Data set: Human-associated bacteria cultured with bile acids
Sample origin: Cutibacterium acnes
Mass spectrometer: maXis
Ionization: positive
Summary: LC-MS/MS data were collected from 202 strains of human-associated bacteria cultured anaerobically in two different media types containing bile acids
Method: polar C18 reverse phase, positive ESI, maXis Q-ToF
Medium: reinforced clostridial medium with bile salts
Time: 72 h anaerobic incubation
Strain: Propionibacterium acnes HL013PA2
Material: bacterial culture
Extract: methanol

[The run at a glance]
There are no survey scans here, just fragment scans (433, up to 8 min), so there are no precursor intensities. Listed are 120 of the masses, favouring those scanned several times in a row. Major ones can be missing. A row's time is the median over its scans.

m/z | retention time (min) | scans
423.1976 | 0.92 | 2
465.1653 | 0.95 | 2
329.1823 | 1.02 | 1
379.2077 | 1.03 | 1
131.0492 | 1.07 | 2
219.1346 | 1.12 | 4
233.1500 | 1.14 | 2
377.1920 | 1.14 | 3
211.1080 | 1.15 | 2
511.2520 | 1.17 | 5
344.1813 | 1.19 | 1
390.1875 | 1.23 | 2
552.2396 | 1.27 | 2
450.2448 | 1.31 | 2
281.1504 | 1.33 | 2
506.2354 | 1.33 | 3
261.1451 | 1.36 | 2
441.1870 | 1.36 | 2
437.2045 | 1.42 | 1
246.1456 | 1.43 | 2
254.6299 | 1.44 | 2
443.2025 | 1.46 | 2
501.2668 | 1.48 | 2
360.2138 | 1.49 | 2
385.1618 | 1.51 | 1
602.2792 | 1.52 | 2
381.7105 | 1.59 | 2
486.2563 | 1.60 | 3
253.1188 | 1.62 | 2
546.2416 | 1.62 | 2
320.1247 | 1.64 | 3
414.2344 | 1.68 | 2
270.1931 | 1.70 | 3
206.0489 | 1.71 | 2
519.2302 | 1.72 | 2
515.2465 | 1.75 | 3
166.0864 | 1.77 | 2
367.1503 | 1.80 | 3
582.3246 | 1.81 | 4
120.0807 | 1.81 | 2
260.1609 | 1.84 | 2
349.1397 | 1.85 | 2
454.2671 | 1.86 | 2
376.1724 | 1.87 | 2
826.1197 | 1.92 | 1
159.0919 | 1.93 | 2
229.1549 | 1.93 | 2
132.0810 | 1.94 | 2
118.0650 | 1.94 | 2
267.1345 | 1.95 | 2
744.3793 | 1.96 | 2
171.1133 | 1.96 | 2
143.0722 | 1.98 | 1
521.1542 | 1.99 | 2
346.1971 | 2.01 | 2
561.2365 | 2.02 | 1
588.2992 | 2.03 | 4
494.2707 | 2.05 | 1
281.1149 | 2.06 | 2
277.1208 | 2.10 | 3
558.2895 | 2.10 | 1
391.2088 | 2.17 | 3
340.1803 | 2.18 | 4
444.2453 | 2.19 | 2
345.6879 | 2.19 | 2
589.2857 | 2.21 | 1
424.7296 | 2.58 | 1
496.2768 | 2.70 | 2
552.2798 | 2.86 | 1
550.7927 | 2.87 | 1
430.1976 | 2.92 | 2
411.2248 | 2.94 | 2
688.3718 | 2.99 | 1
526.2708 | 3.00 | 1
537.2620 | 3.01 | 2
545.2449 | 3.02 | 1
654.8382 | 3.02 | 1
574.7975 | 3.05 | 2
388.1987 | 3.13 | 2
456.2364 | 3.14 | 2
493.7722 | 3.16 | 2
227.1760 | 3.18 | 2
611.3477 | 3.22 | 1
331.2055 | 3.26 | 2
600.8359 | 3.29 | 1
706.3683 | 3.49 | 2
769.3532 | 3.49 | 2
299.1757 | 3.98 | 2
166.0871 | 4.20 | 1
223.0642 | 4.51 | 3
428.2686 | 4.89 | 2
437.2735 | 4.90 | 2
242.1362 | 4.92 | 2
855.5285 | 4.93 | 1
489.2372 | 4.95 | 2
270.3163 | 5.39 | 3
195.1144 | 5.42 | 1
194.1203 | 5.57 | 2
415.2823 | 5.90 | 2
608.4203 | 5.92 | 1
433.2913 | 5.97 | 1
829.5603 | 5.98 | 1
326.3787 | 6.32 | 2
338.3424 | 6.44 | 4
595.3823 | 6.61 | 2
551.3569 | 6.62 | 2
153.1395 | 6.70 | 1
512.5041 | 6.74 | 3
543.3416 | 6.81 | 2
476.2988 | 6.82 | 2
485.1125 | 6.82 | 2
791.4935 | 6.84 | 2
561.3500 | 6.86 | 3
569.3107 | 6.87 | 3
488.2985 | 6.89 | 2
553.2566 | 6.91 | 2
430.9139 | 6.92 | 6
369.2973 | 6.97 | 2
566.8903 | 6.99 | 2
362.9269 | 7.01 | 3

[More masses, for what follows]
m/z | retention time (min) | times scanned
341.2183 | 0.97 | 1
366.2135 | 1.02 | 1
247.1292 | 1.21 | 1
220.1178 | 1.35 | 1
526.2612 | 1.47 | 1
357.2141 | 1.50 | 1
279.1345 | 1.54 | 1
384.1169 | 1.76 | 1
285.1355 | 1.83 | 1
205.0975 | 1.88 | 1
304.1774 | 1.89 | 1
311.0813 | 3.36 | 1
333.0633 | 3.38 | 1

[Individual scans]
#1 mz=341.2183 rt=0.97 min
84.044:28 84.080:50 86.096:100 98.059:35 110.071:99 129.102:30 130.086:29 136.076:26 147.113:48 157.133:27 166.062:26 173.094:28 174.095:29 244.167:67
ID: [M+H]+ of C16H28N4O4; probably prolylprolyllysine, NCCCCC(NC(=O)C1CCCN1C(=O)C1CCCN1)C(=O)O or a near isomer. This scan alone may not settle the call. (p = 0.71).
Ranked candidates for C16H28N4O4 [M+H]+:
0.32 prolylprolyllysine, NCCCCC(NC(=O)C1CCCN1C(=O)C1CCCN1)C(=O)O
0.68 something else
Peak assignments:
173.094 = C10H11N3+•
166.062 = C9H10O3+•
157.133 = C8H17N2O+ (loss of C8H12N2O3)
147.113 = C6H15N2O2+ (loss of C10H14N2O2)
136.076 = C8H10NO+
130.086 = C6H12NO2+
129.102 = C6H13N2O+
110.071 = C5H8N3+
86.096 = C5H12N+
84.080 = C5H10N+
84.044 = C4H6NO+

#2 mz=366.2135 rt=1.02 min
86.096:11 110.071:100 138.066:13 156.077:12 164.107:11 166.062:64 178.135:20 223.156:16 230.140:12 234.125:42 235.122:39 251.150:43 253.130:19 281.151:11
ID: [M+H]+ of C17H27N5O4; a weak lead is CCC(C)C(N)C(=O)NC(Cc1cnc[nH]1)C(=O)N1CCCC1C(=O)O or something close to it. (p = 0.52).
Peak assignments:
281.151 = C14H21N2O4+ (loss of C3H7N3)
253.130 = C11H17N4O3+ (loss of C6H11NO)
251.150 = C12H19N4O2+ (loss of C5H9NO2)
235.122 = C16H15N2+
234.125 = C14H18O3+•
223.156 = C11H19N4O+ (loss of C6H9NO3)
166.062 = C9H10O3+•
164.107 = C10H14NO+
156.077 = C6H10N3O2+
138.066 = C6H8N3O+
110.071 = C5H8N3+
86.096 = C5H12N+

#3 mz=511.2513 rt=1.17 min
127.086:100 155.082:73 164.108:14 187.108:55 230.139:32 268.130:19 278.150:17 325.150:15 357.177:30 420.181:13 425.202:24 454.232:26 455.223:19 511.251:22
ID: [M+H]+ of C22H34N6O8; a weak lead is CC(NC(=O)C1CCCN1C(=O)CNC(=O)C1CC(O)CN1C(=O)C1CCCN1C(=O)CN)C(=O)O or something close to it. (p = 0.69).
Peak assignments:
511.251 = precursor
455.223 = C19H31N6O7+ (loss of C3H4O)
454.232 = C20H32N5O7+ (loss of C2H3NO)
425.202 = C19H29N4O7+ (loss of C3H6N2O)
357.177 = C15H25N4O6+ (loss of C7H10N2O2)
325.150 = C14H21N4O5+ (loss of C8H14N2O3)
278.150 = C14H20N3O3+
187.108 = C8H15N2O3+
164.108 = C10H14NO+
155.082 = C7H11N2O2+
127.086 = C6H11N2O+

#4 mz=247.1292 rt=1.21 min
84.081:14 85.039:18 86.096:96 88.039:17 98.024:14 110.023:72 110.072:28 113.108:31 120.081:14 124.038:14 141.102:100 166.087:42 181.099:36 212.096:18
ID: [M+H]+ of C10H18N2O5; a weak lead is aspartylleucine, CC(C)CC(NC(=O)C(N)CC(=O)O)C(=O)O or something close to it. (p = 0.57).
Peak assignments:
166.087 = C9H12NO2+
141.102 = C7H13N2O+ (loss of C3H6O4)
120.081 = C8H10N+
113.108 = C6H13N2+ (loss of C4H6O5)
110.023 = C5H4NO2+
98.024 = C4H4NO2+ (loss of C6H15NO3)
88.039 = C3H6NO2+ (loss of C7H13NO3)
86.096 = C5H12N+ (loss of C5H7NO5)
85.039 = C3H5N2O+ (loss of C7H14O4)
84.081 = C5H10N+ (loss of C5H9NO5)

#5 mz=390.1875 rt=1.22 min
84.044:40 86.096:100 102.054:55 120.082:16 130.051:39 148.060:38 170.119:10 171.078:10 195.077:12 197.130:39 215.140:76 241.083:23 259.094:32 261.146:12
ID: [M+H]+ of C16H27N3O8; a weak lead is Glu-Leu-Glu, CC(C)CC(NC(=O)C(N)CCC(=O)O)C(=O)NC(CCC(=O)O)C(=O)O or something close to it. (p = 0.60).
Peak assignments:
261.146 = C14H19N3O2+•
259.094 = C10H15N2O6+ (loss of C6H13NO2)
241.083 = C10H13N2O5+ (loss of C6H15NO3)
215.140 = C13H17N3+•
195.077 = C9H11N2O3+ (loss of C7H17NO5)
171.078 = C10H9N3+•
148.060 = C5H10NO4+
130.051 = C5H8NO3+
120.082 = C8H10N+
102.054 = C4H8NO2+
86.096 = C5H12N+
84.044 = C4H6NO+

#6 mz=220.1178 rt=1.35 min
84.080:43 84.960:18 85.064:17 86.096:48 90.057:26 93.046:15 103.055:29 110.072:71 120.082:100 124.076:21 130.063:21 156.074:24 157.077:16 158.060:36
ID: [M+H]+ of C9H17NO5; best candidate, uncertain: pantothenic acid, CC(C)(CO)C(O)C(=O)NCCC(=O)O. (p = 0.56).
Ranked candidates for C9H17NO5 [M+H]+:
0.56 pantothenic acid, CC(C)(CO)C(O)C(=O)NCCC(=O)O
0.44 something else
Peak assignments:
124.076 = C7H10NO+
120.082 = C8H10N+
103.055 = C8H7+
86.096 = C5H12N+ (loss of C4H6O5)
85.064 = C5H9O+ (loss of C4H9NO4)

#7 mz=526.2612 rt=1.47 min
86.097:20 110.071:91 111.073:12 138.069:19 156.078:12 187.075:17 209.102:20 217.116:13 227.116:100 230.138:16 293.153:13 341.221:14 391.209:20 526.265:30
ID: [M+H]+ of C22H35N7O8; a weak lead is CC(C)CC(NC(=O)CNC(=O)C(N)CCC(=O)O)C(=O)NC(Cc1cnc[nH]1)C(=O)NC(C)C(=O)O or something close to it. (p = 0.51).
Ranked candidates for C22H35N7O8 [M+H]+:
0.13 CC(C)CC(NC(=O)CNC(=O)C(N)CCC(=O)O)C(=O)NC(Cc1cnc[nH]1)C(=O)NC(C)C(=O)O
0.87 something else
Peak assignments:
230.138 = C11H20NO4+
187.075 = C12H11O2+
110.071 = C5H8N3+
86.097 = C5H12N+

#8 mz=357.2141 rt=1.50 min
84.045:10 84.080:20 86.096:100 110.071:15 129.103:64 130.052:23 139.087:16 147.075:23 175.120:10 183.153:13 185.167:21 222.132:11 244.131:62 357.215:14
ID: [M+H]+ of C16H28N4O5; a weak lead is Ile-Pro-Gln, CCC(C)C(N)C(=O)N1CCCC1C(=O)NC(CCC(N)=O)C(=O)O or something close to it. This scan alone may not settle the call. (p = 0.51).
Ranked candidates for C16H28N4O5 [M+H]+:
0.31 Ile-Pro-Gln, CCC(C)C(N)C(=O)N1CCCC1C(=O)NC(CCC(N)=O)C(=O)O
0.16 Leu-Pro-Gln, CC(C)CC(N)C(=O)N1CCCC1C(=O)NC(CCC(N)=O)C(=O)O
0.53 something else
Peak assignments:
357.215 = precursor
139.087 = C7H11N2O+
129.103 = C6H13N2O+
110.071 = C5H8N3+
86.096 = C5H12N+
84.080 = C5H10N+
84.045 = C4H6NO+

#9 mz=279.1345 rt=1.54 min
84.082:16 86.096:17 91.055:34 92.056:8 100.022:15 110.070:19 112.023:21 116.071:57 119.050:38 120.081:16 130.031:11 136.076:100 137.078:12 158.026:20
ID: [M+H]+ of C14H18N2O4: tyrosyl-proline, NC(Cc1ccc(O)cc1)C(=O)N1CCCC1C(=O)O, or an isomer much like it. (p = 0.92).
Peak assignments:
136.076 = C8H10NO+ (loss of C6H9NO3)
120.081 = C8H10N+ (loss of C6H9NO4)
119.050 = C8H7O+ (loss of C6H12N2O3)
116.071 = C5H10NO2+ (loss of C9H9NO2)
91.055 = C7H7+ (loss of C7H12N2O4)
86.096 = C5H12N+ (loss of C9H7NO4)
84.082 = C5H10N+ (loss of C9H9NO4)

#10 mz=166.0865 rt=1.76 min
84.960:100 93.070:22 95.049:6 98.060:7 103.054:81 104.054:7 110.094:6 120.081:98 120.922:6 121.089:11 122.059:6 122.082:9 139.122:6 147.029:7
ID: Likely Phenylalanine, NC(Cc1ccccc1)C(=O)O (C9H11NO2, [M+H]+). (p = 0.86).
Ranked candidates for C9H11NO2 [M+H]+:
0.86 Phenylalanine, NC(Cc1ccccc1)C(=O)O
0.14 something else
Peak assignments:
121.089 = C8H11N+•
120.081 = C8H10N+ phenylalanine immonium
103.054 = C8H7+ (loss of CH5NO2)
98.060 = C5H8NO+ (loss of C4H4O)
95.049 = C6H7O+ (loss of C3H5NO)
93.070 = C7H9+ (piece *Cc1ccccc1)

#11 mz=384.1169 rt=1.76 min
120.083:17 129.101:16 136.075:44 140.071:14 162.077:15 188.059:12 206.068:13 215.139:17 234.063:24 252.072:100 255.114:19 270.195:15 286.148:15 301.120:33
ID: [M+H]+ of C14H17N5O8; a weak lead is S-N6-succinyladenosine, O=C(O)CC(Nc1ncnc2c1ncn2C1OC(CO)C(O)C1O)C(=O)O or something close to it. (p = 0.56).
Ranked candidates for C14H17N5O8 [M+H]+:
0.45 S-N6-succinyladenosine, O=C(O)CC(Nc1ncnc2c1ncn2C1OC(CO)C(O)C1O)C(=O)O
0.55 something else
Peak assignments:
234.063 = C9H8N5O3+ (loss of C5H10O5)
206.068 = C8H8N5O2+ (loss of C6H10O6)
162.077 = C7H8N5+
140.071 = C7H10NO2+
136.075 = C8H10NO+

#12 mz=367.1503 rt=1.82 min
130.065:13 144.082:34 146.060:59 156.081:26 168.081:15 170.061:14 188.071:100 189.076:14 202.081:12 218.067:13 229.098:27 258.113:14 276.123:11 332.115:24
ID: C17H22N2O7, [M+H]+: 1-beta-D-Glucopyranosyl-L-tryptophan or an isomer (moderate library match). NC(Cc1cn(C2OC(CO)C(O)C(O)C2O)c2ccccc12)C(=O)O.
Peak assignments:
276.123 = C15H18NO4+ (loss of C2H5NO3)
258.113 = C15H16NO3+ (loss of C2H7NO4)
229.098 = C13H13N2O2+ (loss of C4H10O5)
218.067 = C8H12NO6+ (loss of C9H11NO)
188.071 = C11H10NO2+ (loss of C6H13NO5)
170.061 = C11H8NO+ (loss of C6H15NO6)
168.081 = C12H10N+ (loss of C5H13NO7)
156.081 = C11H10N+
146.060 = C9H8NO+
144.082 = C10H10N+
130.065 = C9H8N+

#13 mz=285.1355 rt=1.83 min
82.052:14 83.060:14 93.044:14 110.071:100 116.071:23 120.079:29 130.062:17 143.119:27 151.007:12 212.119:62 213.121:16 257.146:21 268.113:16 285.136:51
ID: [M+H]+ of C15H16N4O2; a weak lead is CYCLO(-HIS-PHE), O=C1NC(Cc2cnc[nH]2)C(=O)NC1Cc1ccccc1 or something close to it. (p = 0.58).
Peak assignments:
285.136 = precursor
212.119 = C13H14N3+ (loss of C2H3NO2)
116.071 = C5H10NO2+ (loss of C10H7N3)
110.071 = C5H8N3+ (loss of C10H9NO2)
93.044 = C5H5N2+ (loss of C10H12N2O2)
83.060 = C4H7N2+

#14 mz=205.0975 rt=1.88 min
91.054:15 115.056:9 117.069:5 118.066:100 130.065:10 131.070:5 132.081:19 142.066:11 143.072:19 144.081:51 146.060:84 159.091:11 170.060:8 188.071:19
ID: Putatively Tryptophan (C11H12N2O2, [M+H]+): NC(Cc1c[nH]c2ccccc12)C(=O)O.
Peak assignments:
188.071 = C11H10NO2+ (loss of NH3)
170.060 = C11H8NO+ (loss of H2O + NH3)
159.091 = C10H11N2+ tryptophan immonium
146.060 = C9H8NO+ (loss of C2H5NO)
144.081 = C10H10N+ (loss of CH3NO2)
143.072 = C10H9N+•
142.066 = C10H8N+ (loss of CH5NO2)
132.081 = C9H10N+ (piece *Cc1c[nH]c2ccccc12)
130.065 = C9H8N+ indolylmethyl (quinolinium)
118.066 = C8H8N+ (piece *c1c[nH]c2ccccc12)
117.069 = C9H9+ (loss of C2H4N2O2)
91.054 = C7H7+ (loss of C4H6N2O2)

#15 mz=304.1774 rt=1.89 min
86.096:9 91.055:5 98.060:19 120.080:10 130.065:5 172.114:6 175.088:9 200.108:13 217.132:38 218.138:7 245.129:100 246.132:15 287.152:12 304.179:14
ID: [M+H]+ of C15H21N5O2; probably N=C(N)NCCCC1NC(=O)C(Cc2ccccc2)NC1=O or a near isomer. (p = 0.74).
Peak assignments:
304.179 = precursor
245.129 = C14H17N2O2+ (loss of CH5N3)
200.108 = C13H14NO+ (loss of C2H8N4O)
130.065 = C9H8N+ (loss of C6H14N4O2)
120.080 = C8H10N+ (loss of C7H12N4O2)
98.060 = C5H8NO+
91.055 = C7H7+
86.096 = C5H12N+

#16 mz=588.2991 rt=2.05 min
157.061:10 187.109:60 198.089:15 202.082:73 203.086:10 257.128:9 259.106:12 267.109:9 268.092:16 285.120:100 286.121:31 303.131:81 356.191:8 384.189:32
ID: Likely formula C24H41N7O10 ([M+H]+, ion C24H42N7O10+). (p = 0.94). Likely class: Carboxylic acids and derivatives.
Peak assignments:
303.131 = C11H19N4O6+
285.120 = C11H17N4O5+
268.092 = C11H14N3O5+
267.109 = C11H15N4O4+
257.128 = C15H17N2O2+
202.082 = C7H12N3O4+
187.109 = C8H15N2O3+
157.061 = C6H9N2O3+

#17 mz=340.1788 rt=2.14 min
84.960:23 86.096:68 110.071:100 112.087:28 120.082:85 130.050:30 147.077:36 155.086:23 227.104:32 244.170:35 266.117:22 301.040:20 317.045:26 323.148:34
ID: [M+H]+ of C18H21N5O2; probably Alogliptin, Cn1c(=O)cc(N2CCCC(N)C2)n(Cc2ccccc2C#N)c1=O or a near isomer. This scan alone may not settle the call. (p = 0.73).
Ranked candidates for C18H21N5O2 [M+H]+:
0.40 Alogliptin, Cn1c(=O)cc(N2CCCC(N)C2)n(Cc2ccccc2C#N)c1=O
0.60 something else
Peak assignments:
323.148 = C18H19N4O2+ (loss of NH3)
244.170 = C16H22NO+ (loss of C2N4O)
227.104 = C13H13N3O+•
155.086 = C12H11+ (loss of C6H11N5O2)
120.082 = C8H10N+
112.087 = C5H10N3+
110.071 = C5H8N3+
86.096 = C5H12N+

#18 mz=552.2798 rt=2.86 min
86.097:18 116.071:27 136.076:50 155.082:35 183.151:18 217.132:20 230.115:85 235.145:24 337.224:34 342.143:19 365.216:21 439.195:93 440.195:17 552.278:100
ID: [M+Na]+ of C27H39N5O6; a weak lead is CCC(C)C(NC(=O)C1CCCN1C(=O)C(Cc1ccccc1)NC(=O)C1CCCN1C(=O)CN)C(=O)O or something close to it. (p = 0.51).
Ranked candidates for C27H39N5O6 [M+Na]+:
0.11 CCC(C)C(NC(=O)C1CCCN1C(=O)C(Cc1ccccc1)NC(=O)C1CCCN1C(=O)CN)C(=O)O
0.05 CC(C)CC(NC(=O)C1CCCN1C(=O)C(Cc1ccccc1)NC(=O)C1CCCN1C(=O)CN)C(=O)O
0.84 something else
Peak assignments:
552.278 = precursor
217.132 = C11H18N2NaO+
155.082 = C7H11N2O2+
136.076 = C8H10NO+
116.071 = C5H10NO2+
86.097 = C5H12N+

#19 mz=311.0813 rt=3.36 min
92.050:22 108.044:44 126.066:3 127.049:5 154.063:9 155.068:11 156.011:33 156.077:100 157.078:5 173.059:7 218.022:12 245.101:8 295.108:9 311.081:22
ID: Tentative: Sulfadimethoxine (C12H14N4O4S, [M+H]+), COc1cc(NS(=O)(=O)c2ccc(N)cc2)nc(OC)n1, or a close isomer. Ambiguous: Sulfadoxine (COc1ncnc(NS(=O)(=O)c2ccc(N)cc2)c1OC) fits too.
Peak assignments:
311.081 = precursor
218.022 = C6H8N3O4S+ (loss of C6H7N)
156.077 = C6H10N3O2+ (loss of C6H5NO2S)
156.011 = C6H6NO2S+ (loss of C6H9N3O2)
155.068 = C6H9N3O2+•
126.066 = C5H8N3O+ (loss of C7H7NO3S)
108.044 = C6H6NO+
92.050 = C6H6N+

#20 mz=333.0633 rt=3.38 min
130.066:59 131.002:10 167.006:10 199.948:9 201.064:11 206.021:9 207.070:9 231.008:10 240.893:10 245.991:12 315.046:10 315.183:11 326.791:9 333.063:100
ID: Appears at about the same time as scan 19, and the two masses fit one molecule, C12H14N4O4S, as [M+H]+ there and [M+Na]+ here. From this scan alone: [M+Na]+ of C12H14N4O4S; best candidate, uncertain: Sulfadoxine, COc1ncnc(NS(=O)(=O)c2ccc(N)cc2)c1OC. This ion alone may not settle the call. (p = 0.51).
Peak assignments:
333.063 = precursor
231.008 = C10H8NaO3S+ (loss of C2H6N4O)
207.070 = C9H11N4S+ (loss of C3H3NaO4)
201.064 = C9H10N2NaO2+ (loss of C3H4N2O2S)
167.006 = C4H4N2NaO4+ (loss of C8H10N2S)
130.066 = C9H8N+

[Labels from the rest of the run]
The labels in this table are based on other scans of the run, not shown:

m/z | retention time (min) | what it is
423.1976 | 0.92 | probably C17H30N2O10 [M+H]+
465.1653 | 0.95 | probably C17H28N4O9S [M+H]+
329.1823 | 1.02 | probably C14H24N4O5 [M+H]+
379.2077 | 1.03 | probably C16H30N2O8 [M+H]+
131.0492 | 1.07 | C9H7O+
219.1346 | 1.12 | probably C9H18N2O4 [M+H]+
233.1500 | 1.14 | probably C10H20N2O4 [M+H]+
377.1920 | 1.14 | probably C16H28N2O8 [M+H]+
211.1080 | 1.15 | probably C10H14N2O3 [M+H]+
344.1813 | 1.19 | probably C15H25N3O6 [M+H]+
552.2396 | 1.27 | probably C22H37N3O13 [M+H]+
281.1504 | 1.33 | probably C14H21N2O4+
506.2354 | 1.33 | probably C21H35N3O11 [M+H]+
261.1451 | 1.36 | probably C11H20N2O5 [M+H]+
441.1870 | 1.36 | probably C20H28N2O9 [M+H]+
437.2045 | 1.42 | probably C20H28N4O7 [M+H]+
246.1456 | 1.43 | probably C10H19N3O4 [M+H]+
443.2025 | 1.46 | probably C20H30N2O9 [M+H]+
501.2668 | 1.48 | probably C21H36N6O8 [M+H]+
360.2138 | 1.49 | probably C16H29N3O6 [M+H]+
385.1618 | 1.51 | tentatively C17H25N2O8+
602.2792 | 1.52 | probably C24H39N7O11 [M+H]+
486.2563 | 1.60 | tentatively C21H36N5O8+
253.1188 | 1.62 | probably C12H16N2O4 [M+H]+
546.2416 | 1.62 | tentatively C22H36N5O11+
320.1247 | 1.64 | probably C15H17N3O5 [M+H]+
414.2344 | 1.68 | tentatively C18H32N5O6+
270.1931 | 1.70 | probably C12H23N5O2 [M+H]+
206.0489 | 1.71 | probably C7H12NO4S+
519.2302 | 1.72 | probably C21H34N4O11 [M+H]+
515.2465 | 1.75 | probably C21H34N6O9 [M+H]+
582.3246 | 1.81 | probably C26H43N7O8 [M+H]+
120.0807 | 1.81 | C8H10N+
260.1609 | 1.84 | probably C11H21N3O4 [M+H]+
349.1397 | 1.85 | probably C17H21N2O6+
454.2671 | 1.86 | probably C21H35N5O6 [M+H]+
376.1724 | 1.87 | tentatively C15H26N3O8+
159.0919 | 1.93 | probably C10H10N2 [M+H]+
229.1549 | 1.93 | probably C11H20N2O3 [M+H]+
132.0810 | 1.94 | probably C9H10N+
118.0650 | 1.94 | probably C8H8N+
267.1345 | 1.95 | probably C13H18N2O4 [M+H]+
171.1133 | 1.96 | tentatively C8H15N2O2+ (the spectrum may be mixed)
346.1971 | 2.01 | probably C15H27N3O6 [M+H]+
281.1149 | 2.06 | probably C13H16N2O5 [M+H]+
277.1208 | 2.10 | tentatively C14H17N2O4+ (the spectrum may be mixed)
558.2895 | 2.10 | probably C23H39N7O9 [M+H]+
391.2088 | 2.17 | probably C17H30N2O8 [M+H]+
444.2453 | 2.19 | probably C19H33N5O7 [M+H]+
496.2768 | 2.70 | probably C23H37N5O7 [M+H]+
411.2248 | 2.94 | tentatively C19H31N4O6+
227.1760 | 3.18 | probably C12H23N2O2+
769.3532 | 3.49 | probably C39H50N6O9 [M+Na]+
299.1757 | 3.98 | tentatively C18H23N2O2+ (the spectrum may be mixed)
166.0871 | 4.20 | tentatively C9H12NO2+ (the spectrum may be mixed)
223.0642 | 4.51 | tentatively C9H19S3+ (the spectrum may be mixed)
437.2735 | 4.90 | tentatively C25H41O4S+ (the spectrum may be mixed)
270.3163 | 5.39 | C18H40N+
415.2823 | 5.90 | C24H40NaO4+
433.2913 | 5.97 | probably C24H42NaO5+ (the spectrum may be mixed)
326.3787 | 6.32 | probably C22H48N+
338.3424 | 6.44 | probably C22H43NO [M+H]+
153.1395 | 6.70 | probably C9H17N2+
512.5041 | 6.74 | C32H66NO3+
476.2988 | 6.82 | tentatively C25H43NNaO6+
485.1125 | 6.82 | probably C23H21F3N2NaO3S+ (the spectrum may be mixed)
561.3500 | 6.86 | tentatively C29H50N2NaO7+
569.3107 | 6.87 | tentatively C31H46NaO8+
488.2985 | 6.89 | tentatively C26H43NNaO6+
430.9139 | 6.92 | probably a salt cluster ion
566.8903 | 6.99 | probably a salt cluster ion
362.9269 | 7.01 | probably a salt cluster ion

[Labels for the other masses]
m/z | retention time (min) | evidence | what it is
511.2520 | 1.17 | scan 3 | tentatively CC(NC(=O)C1CCCN1C(=O)CNC(=O)C1CC(O)CN1C(=O)C1CCCN1C(=O)CN)C(=O)O or an isomer, C22H34N6O8 [M+H]+
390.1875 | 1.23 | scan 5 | tentatively Glu-Leu-Glu or an isomer, C16H27N3O8 [M+H]+
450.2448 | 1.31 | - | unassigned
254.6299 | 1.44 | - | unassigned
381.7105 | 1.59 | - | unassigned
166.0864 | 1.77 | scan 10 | likely Phenylalanine, C9H11NO2 [M+H]+
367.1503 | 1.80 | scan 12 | tentatively 1-beta-D-Glucopyranosyl-L-tryptophan or an isomer, C17H22N2O7 [M+H]+
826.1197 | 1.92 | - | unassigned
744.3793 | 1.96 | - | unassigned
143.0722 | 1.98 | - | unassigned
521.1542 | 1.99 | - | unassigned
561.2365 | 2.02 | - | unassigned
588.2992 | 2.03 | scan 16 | probably C24H41N7O10 [M+H]+
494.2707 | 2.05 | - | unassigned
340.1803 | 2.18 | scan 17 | likely Alogliptin or an isomer, C18H21N5O2 [M+H]+
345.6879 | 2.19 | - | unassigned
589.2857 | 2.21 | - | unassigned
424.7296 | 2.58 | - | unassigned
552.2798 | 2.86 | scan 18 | tentatively CCC(C)C(NC(=O)C1CCCN1C(=O)C(Cc1ccccc1)NC(=O)C1CCCN1C(=O)CN)C(=O)O or an isomer, C27H39N5O6 [M+Na]+
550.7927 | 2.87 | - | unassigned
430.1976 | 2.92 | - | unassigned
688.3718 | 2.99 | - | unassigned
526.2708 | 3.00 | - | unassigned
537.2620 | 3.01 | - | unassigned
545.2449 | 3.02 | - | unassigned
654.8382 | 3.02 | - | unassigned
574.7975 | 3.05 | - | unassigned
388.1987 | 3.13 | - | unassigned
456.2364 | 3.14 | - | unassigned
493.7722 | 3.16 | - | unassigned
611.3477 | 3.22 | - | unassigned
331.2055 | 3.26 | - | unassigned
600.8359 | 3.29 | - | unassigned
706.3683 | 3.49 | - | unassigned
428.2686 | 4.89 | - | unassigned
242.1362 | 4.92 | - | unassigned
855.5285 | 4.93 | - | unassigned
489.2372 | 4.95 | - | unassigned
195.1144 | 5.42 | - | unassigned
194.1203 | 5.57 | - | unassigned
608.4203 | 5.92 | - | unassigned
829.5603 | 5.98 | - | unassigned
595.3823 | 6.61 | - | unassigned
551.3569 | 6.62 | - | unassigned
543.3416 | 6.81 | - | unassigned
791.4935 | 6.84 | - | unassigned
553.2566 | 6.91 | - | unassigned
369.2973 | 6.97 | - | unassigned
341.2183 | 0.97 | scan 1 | likely prolylprolyllysine or an isomer, C16H28N4O4 [M+H]+
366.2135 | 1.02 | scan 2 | tentatively CCC(C)C(N)C(=O)NC(Cc1cnc[nH]1)C(=O)N1CCCC1C(=O)O or an isomer, C17H27N5O4 [M+H]+
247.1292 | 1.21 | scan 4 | tentatively aspartylleucine or an isomer, C10H18N2O5 [M+H]+
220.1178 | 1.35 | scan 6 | tentatively pantothenic acid, C9H17NO5 [M+H]+
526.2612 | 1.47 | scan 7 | tentatively CC(C)CC(NC(=O)CNC(=O)C(N)CCC(=O)O)C(=O)NC(Cc1cnc[nH]1)C(=O)NC(C)C(=O)O or an isomer, C22H35N7O8 [M+H]+
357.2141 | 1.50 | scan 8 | tentatively Ile-Pro-Gln or an isomer, C16H28N4O5 [M+H]+
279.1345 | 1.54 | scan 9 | tyrosyl-proline or an isomer, C14H18N2O4 [M+H]+
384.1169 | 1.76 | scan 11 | tentatively S-N6-succinyladenosine or an isomer, C14H17N5O8 [M+H]+
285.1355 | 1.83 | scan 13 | tentatively CYCLO(-HIS-PHE) or an isomer, C15H16N4O2 [M+H]+
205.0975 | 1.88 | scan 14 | putatively Tryptophan, C11H12N2O2 [M+H]+
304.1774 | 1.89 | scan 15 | likely N=C(N)NCCCC1NC(=O)C(Cc2ccccc2)NC1=O or an isomer, C15H21N5O2 [M+H]+
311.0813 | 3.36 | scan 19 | tentatively Sulfadimethoxine or an isomer, C12H14N4O4S [M+H]+, often an added standard
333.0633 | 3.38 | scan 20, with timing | tentatively Sulfadoxine, C12H14N4O4S [M+Na]+, often an added standard, though it may just be [M+Na]+ of the molecule that gives 311.0813 (tentatively Sulfadimethoxine or an isomer), often an added standard

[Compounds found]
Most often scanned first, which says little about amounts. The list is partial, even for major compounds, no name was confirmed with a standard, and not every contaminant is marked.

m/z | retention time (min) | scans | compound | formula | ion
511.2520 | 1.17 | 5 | tentatively CC(NC(=O)C1CCCN1C(=O)CNC(=O)C1CC(O)CN1C(=O)C1CCCN1C(=O)CN)C(=O)O or an isomer | C22H34N6O8 | [M+H]+
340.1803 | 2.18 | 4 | likely Alogliptin or an isomer | C18H21N5O2 | [M+H]+
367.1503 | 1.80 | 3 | tentatively 1-beta-D-Glucopyranosyl-L-tryptophan or an isomer | C17H22N2O7 | [M+H]+
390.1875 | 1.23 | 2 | tentatively Glu-Leu-Glu or an isomer | C16H27N3O8 | [M+H]+
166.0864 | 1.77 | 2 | likely Phenylalanine | C9H11NO2 | [M+H]+
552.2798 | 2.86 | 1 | tentatively CCC(C)C(NC(=O)C1CCCN1C(=O)C(Cc1ccccc1)NC(=O)C1CCCN1C(=O)CN)C(=O)O or an isomer | C27H39N5O6 | [M+Na]+
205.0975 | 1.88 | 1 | putatively Tryptophan | C11H12N2O2 | [M+H]+
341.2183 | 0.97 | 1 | likely prolylprolyllysine or an isomer | C16H28N4O4 | [M+H]+
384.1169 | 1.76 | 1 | tentatively S-N6-succinyladenosine or an isomer | C14H17N5O8 | [M+H]+
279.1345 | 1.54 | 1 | tyrosyl-proline or an isomer | C14H18N2O4 | [M+H]+
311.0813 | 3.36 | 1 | tentatively Sulfadimethoxine or an isomer, often an added standard | C12H14N4O4S | [M+H]+
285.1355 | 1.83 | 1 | tentatively CYCLO(-HIS-PHE) or an isomer | C15H16N4O2 | [M+H]+
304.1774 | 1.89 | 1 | likely N=C(N)NCCCC1NC(=O)C(Cc2ccccc2)NC1=O or an isomer | C15H21N5O2 | [M+H]+
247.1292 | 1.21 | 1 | tentatively aspartylleucine or an isomer | C10H18N2O5 | [M+H]+
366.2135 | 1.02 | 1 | tentatively CCC(C)C(N)C(=O)NC(Cc1cnc[nH]1)C(=O)N1CCCC1C(=O)O or an isomer | C17H27N5O4 | [M+H]+
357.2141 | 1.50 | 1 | tentatively Ile-Pro-Gln or an isomer | C16H28N4O5 | [M+H]+
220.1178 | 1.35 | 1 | tentatively pantothenic acid | C9H17NO5 | [M+H]+
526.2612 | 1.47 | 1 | tentatively CC(C)CC(NC(=O)CNC(=O)C(N)CCC(=O)O)C(=O)NC(Cc1cnc[nH]1)C(=O)NC(C)C(=O)O or an isomer | C22H35N7O8 | [M+H]+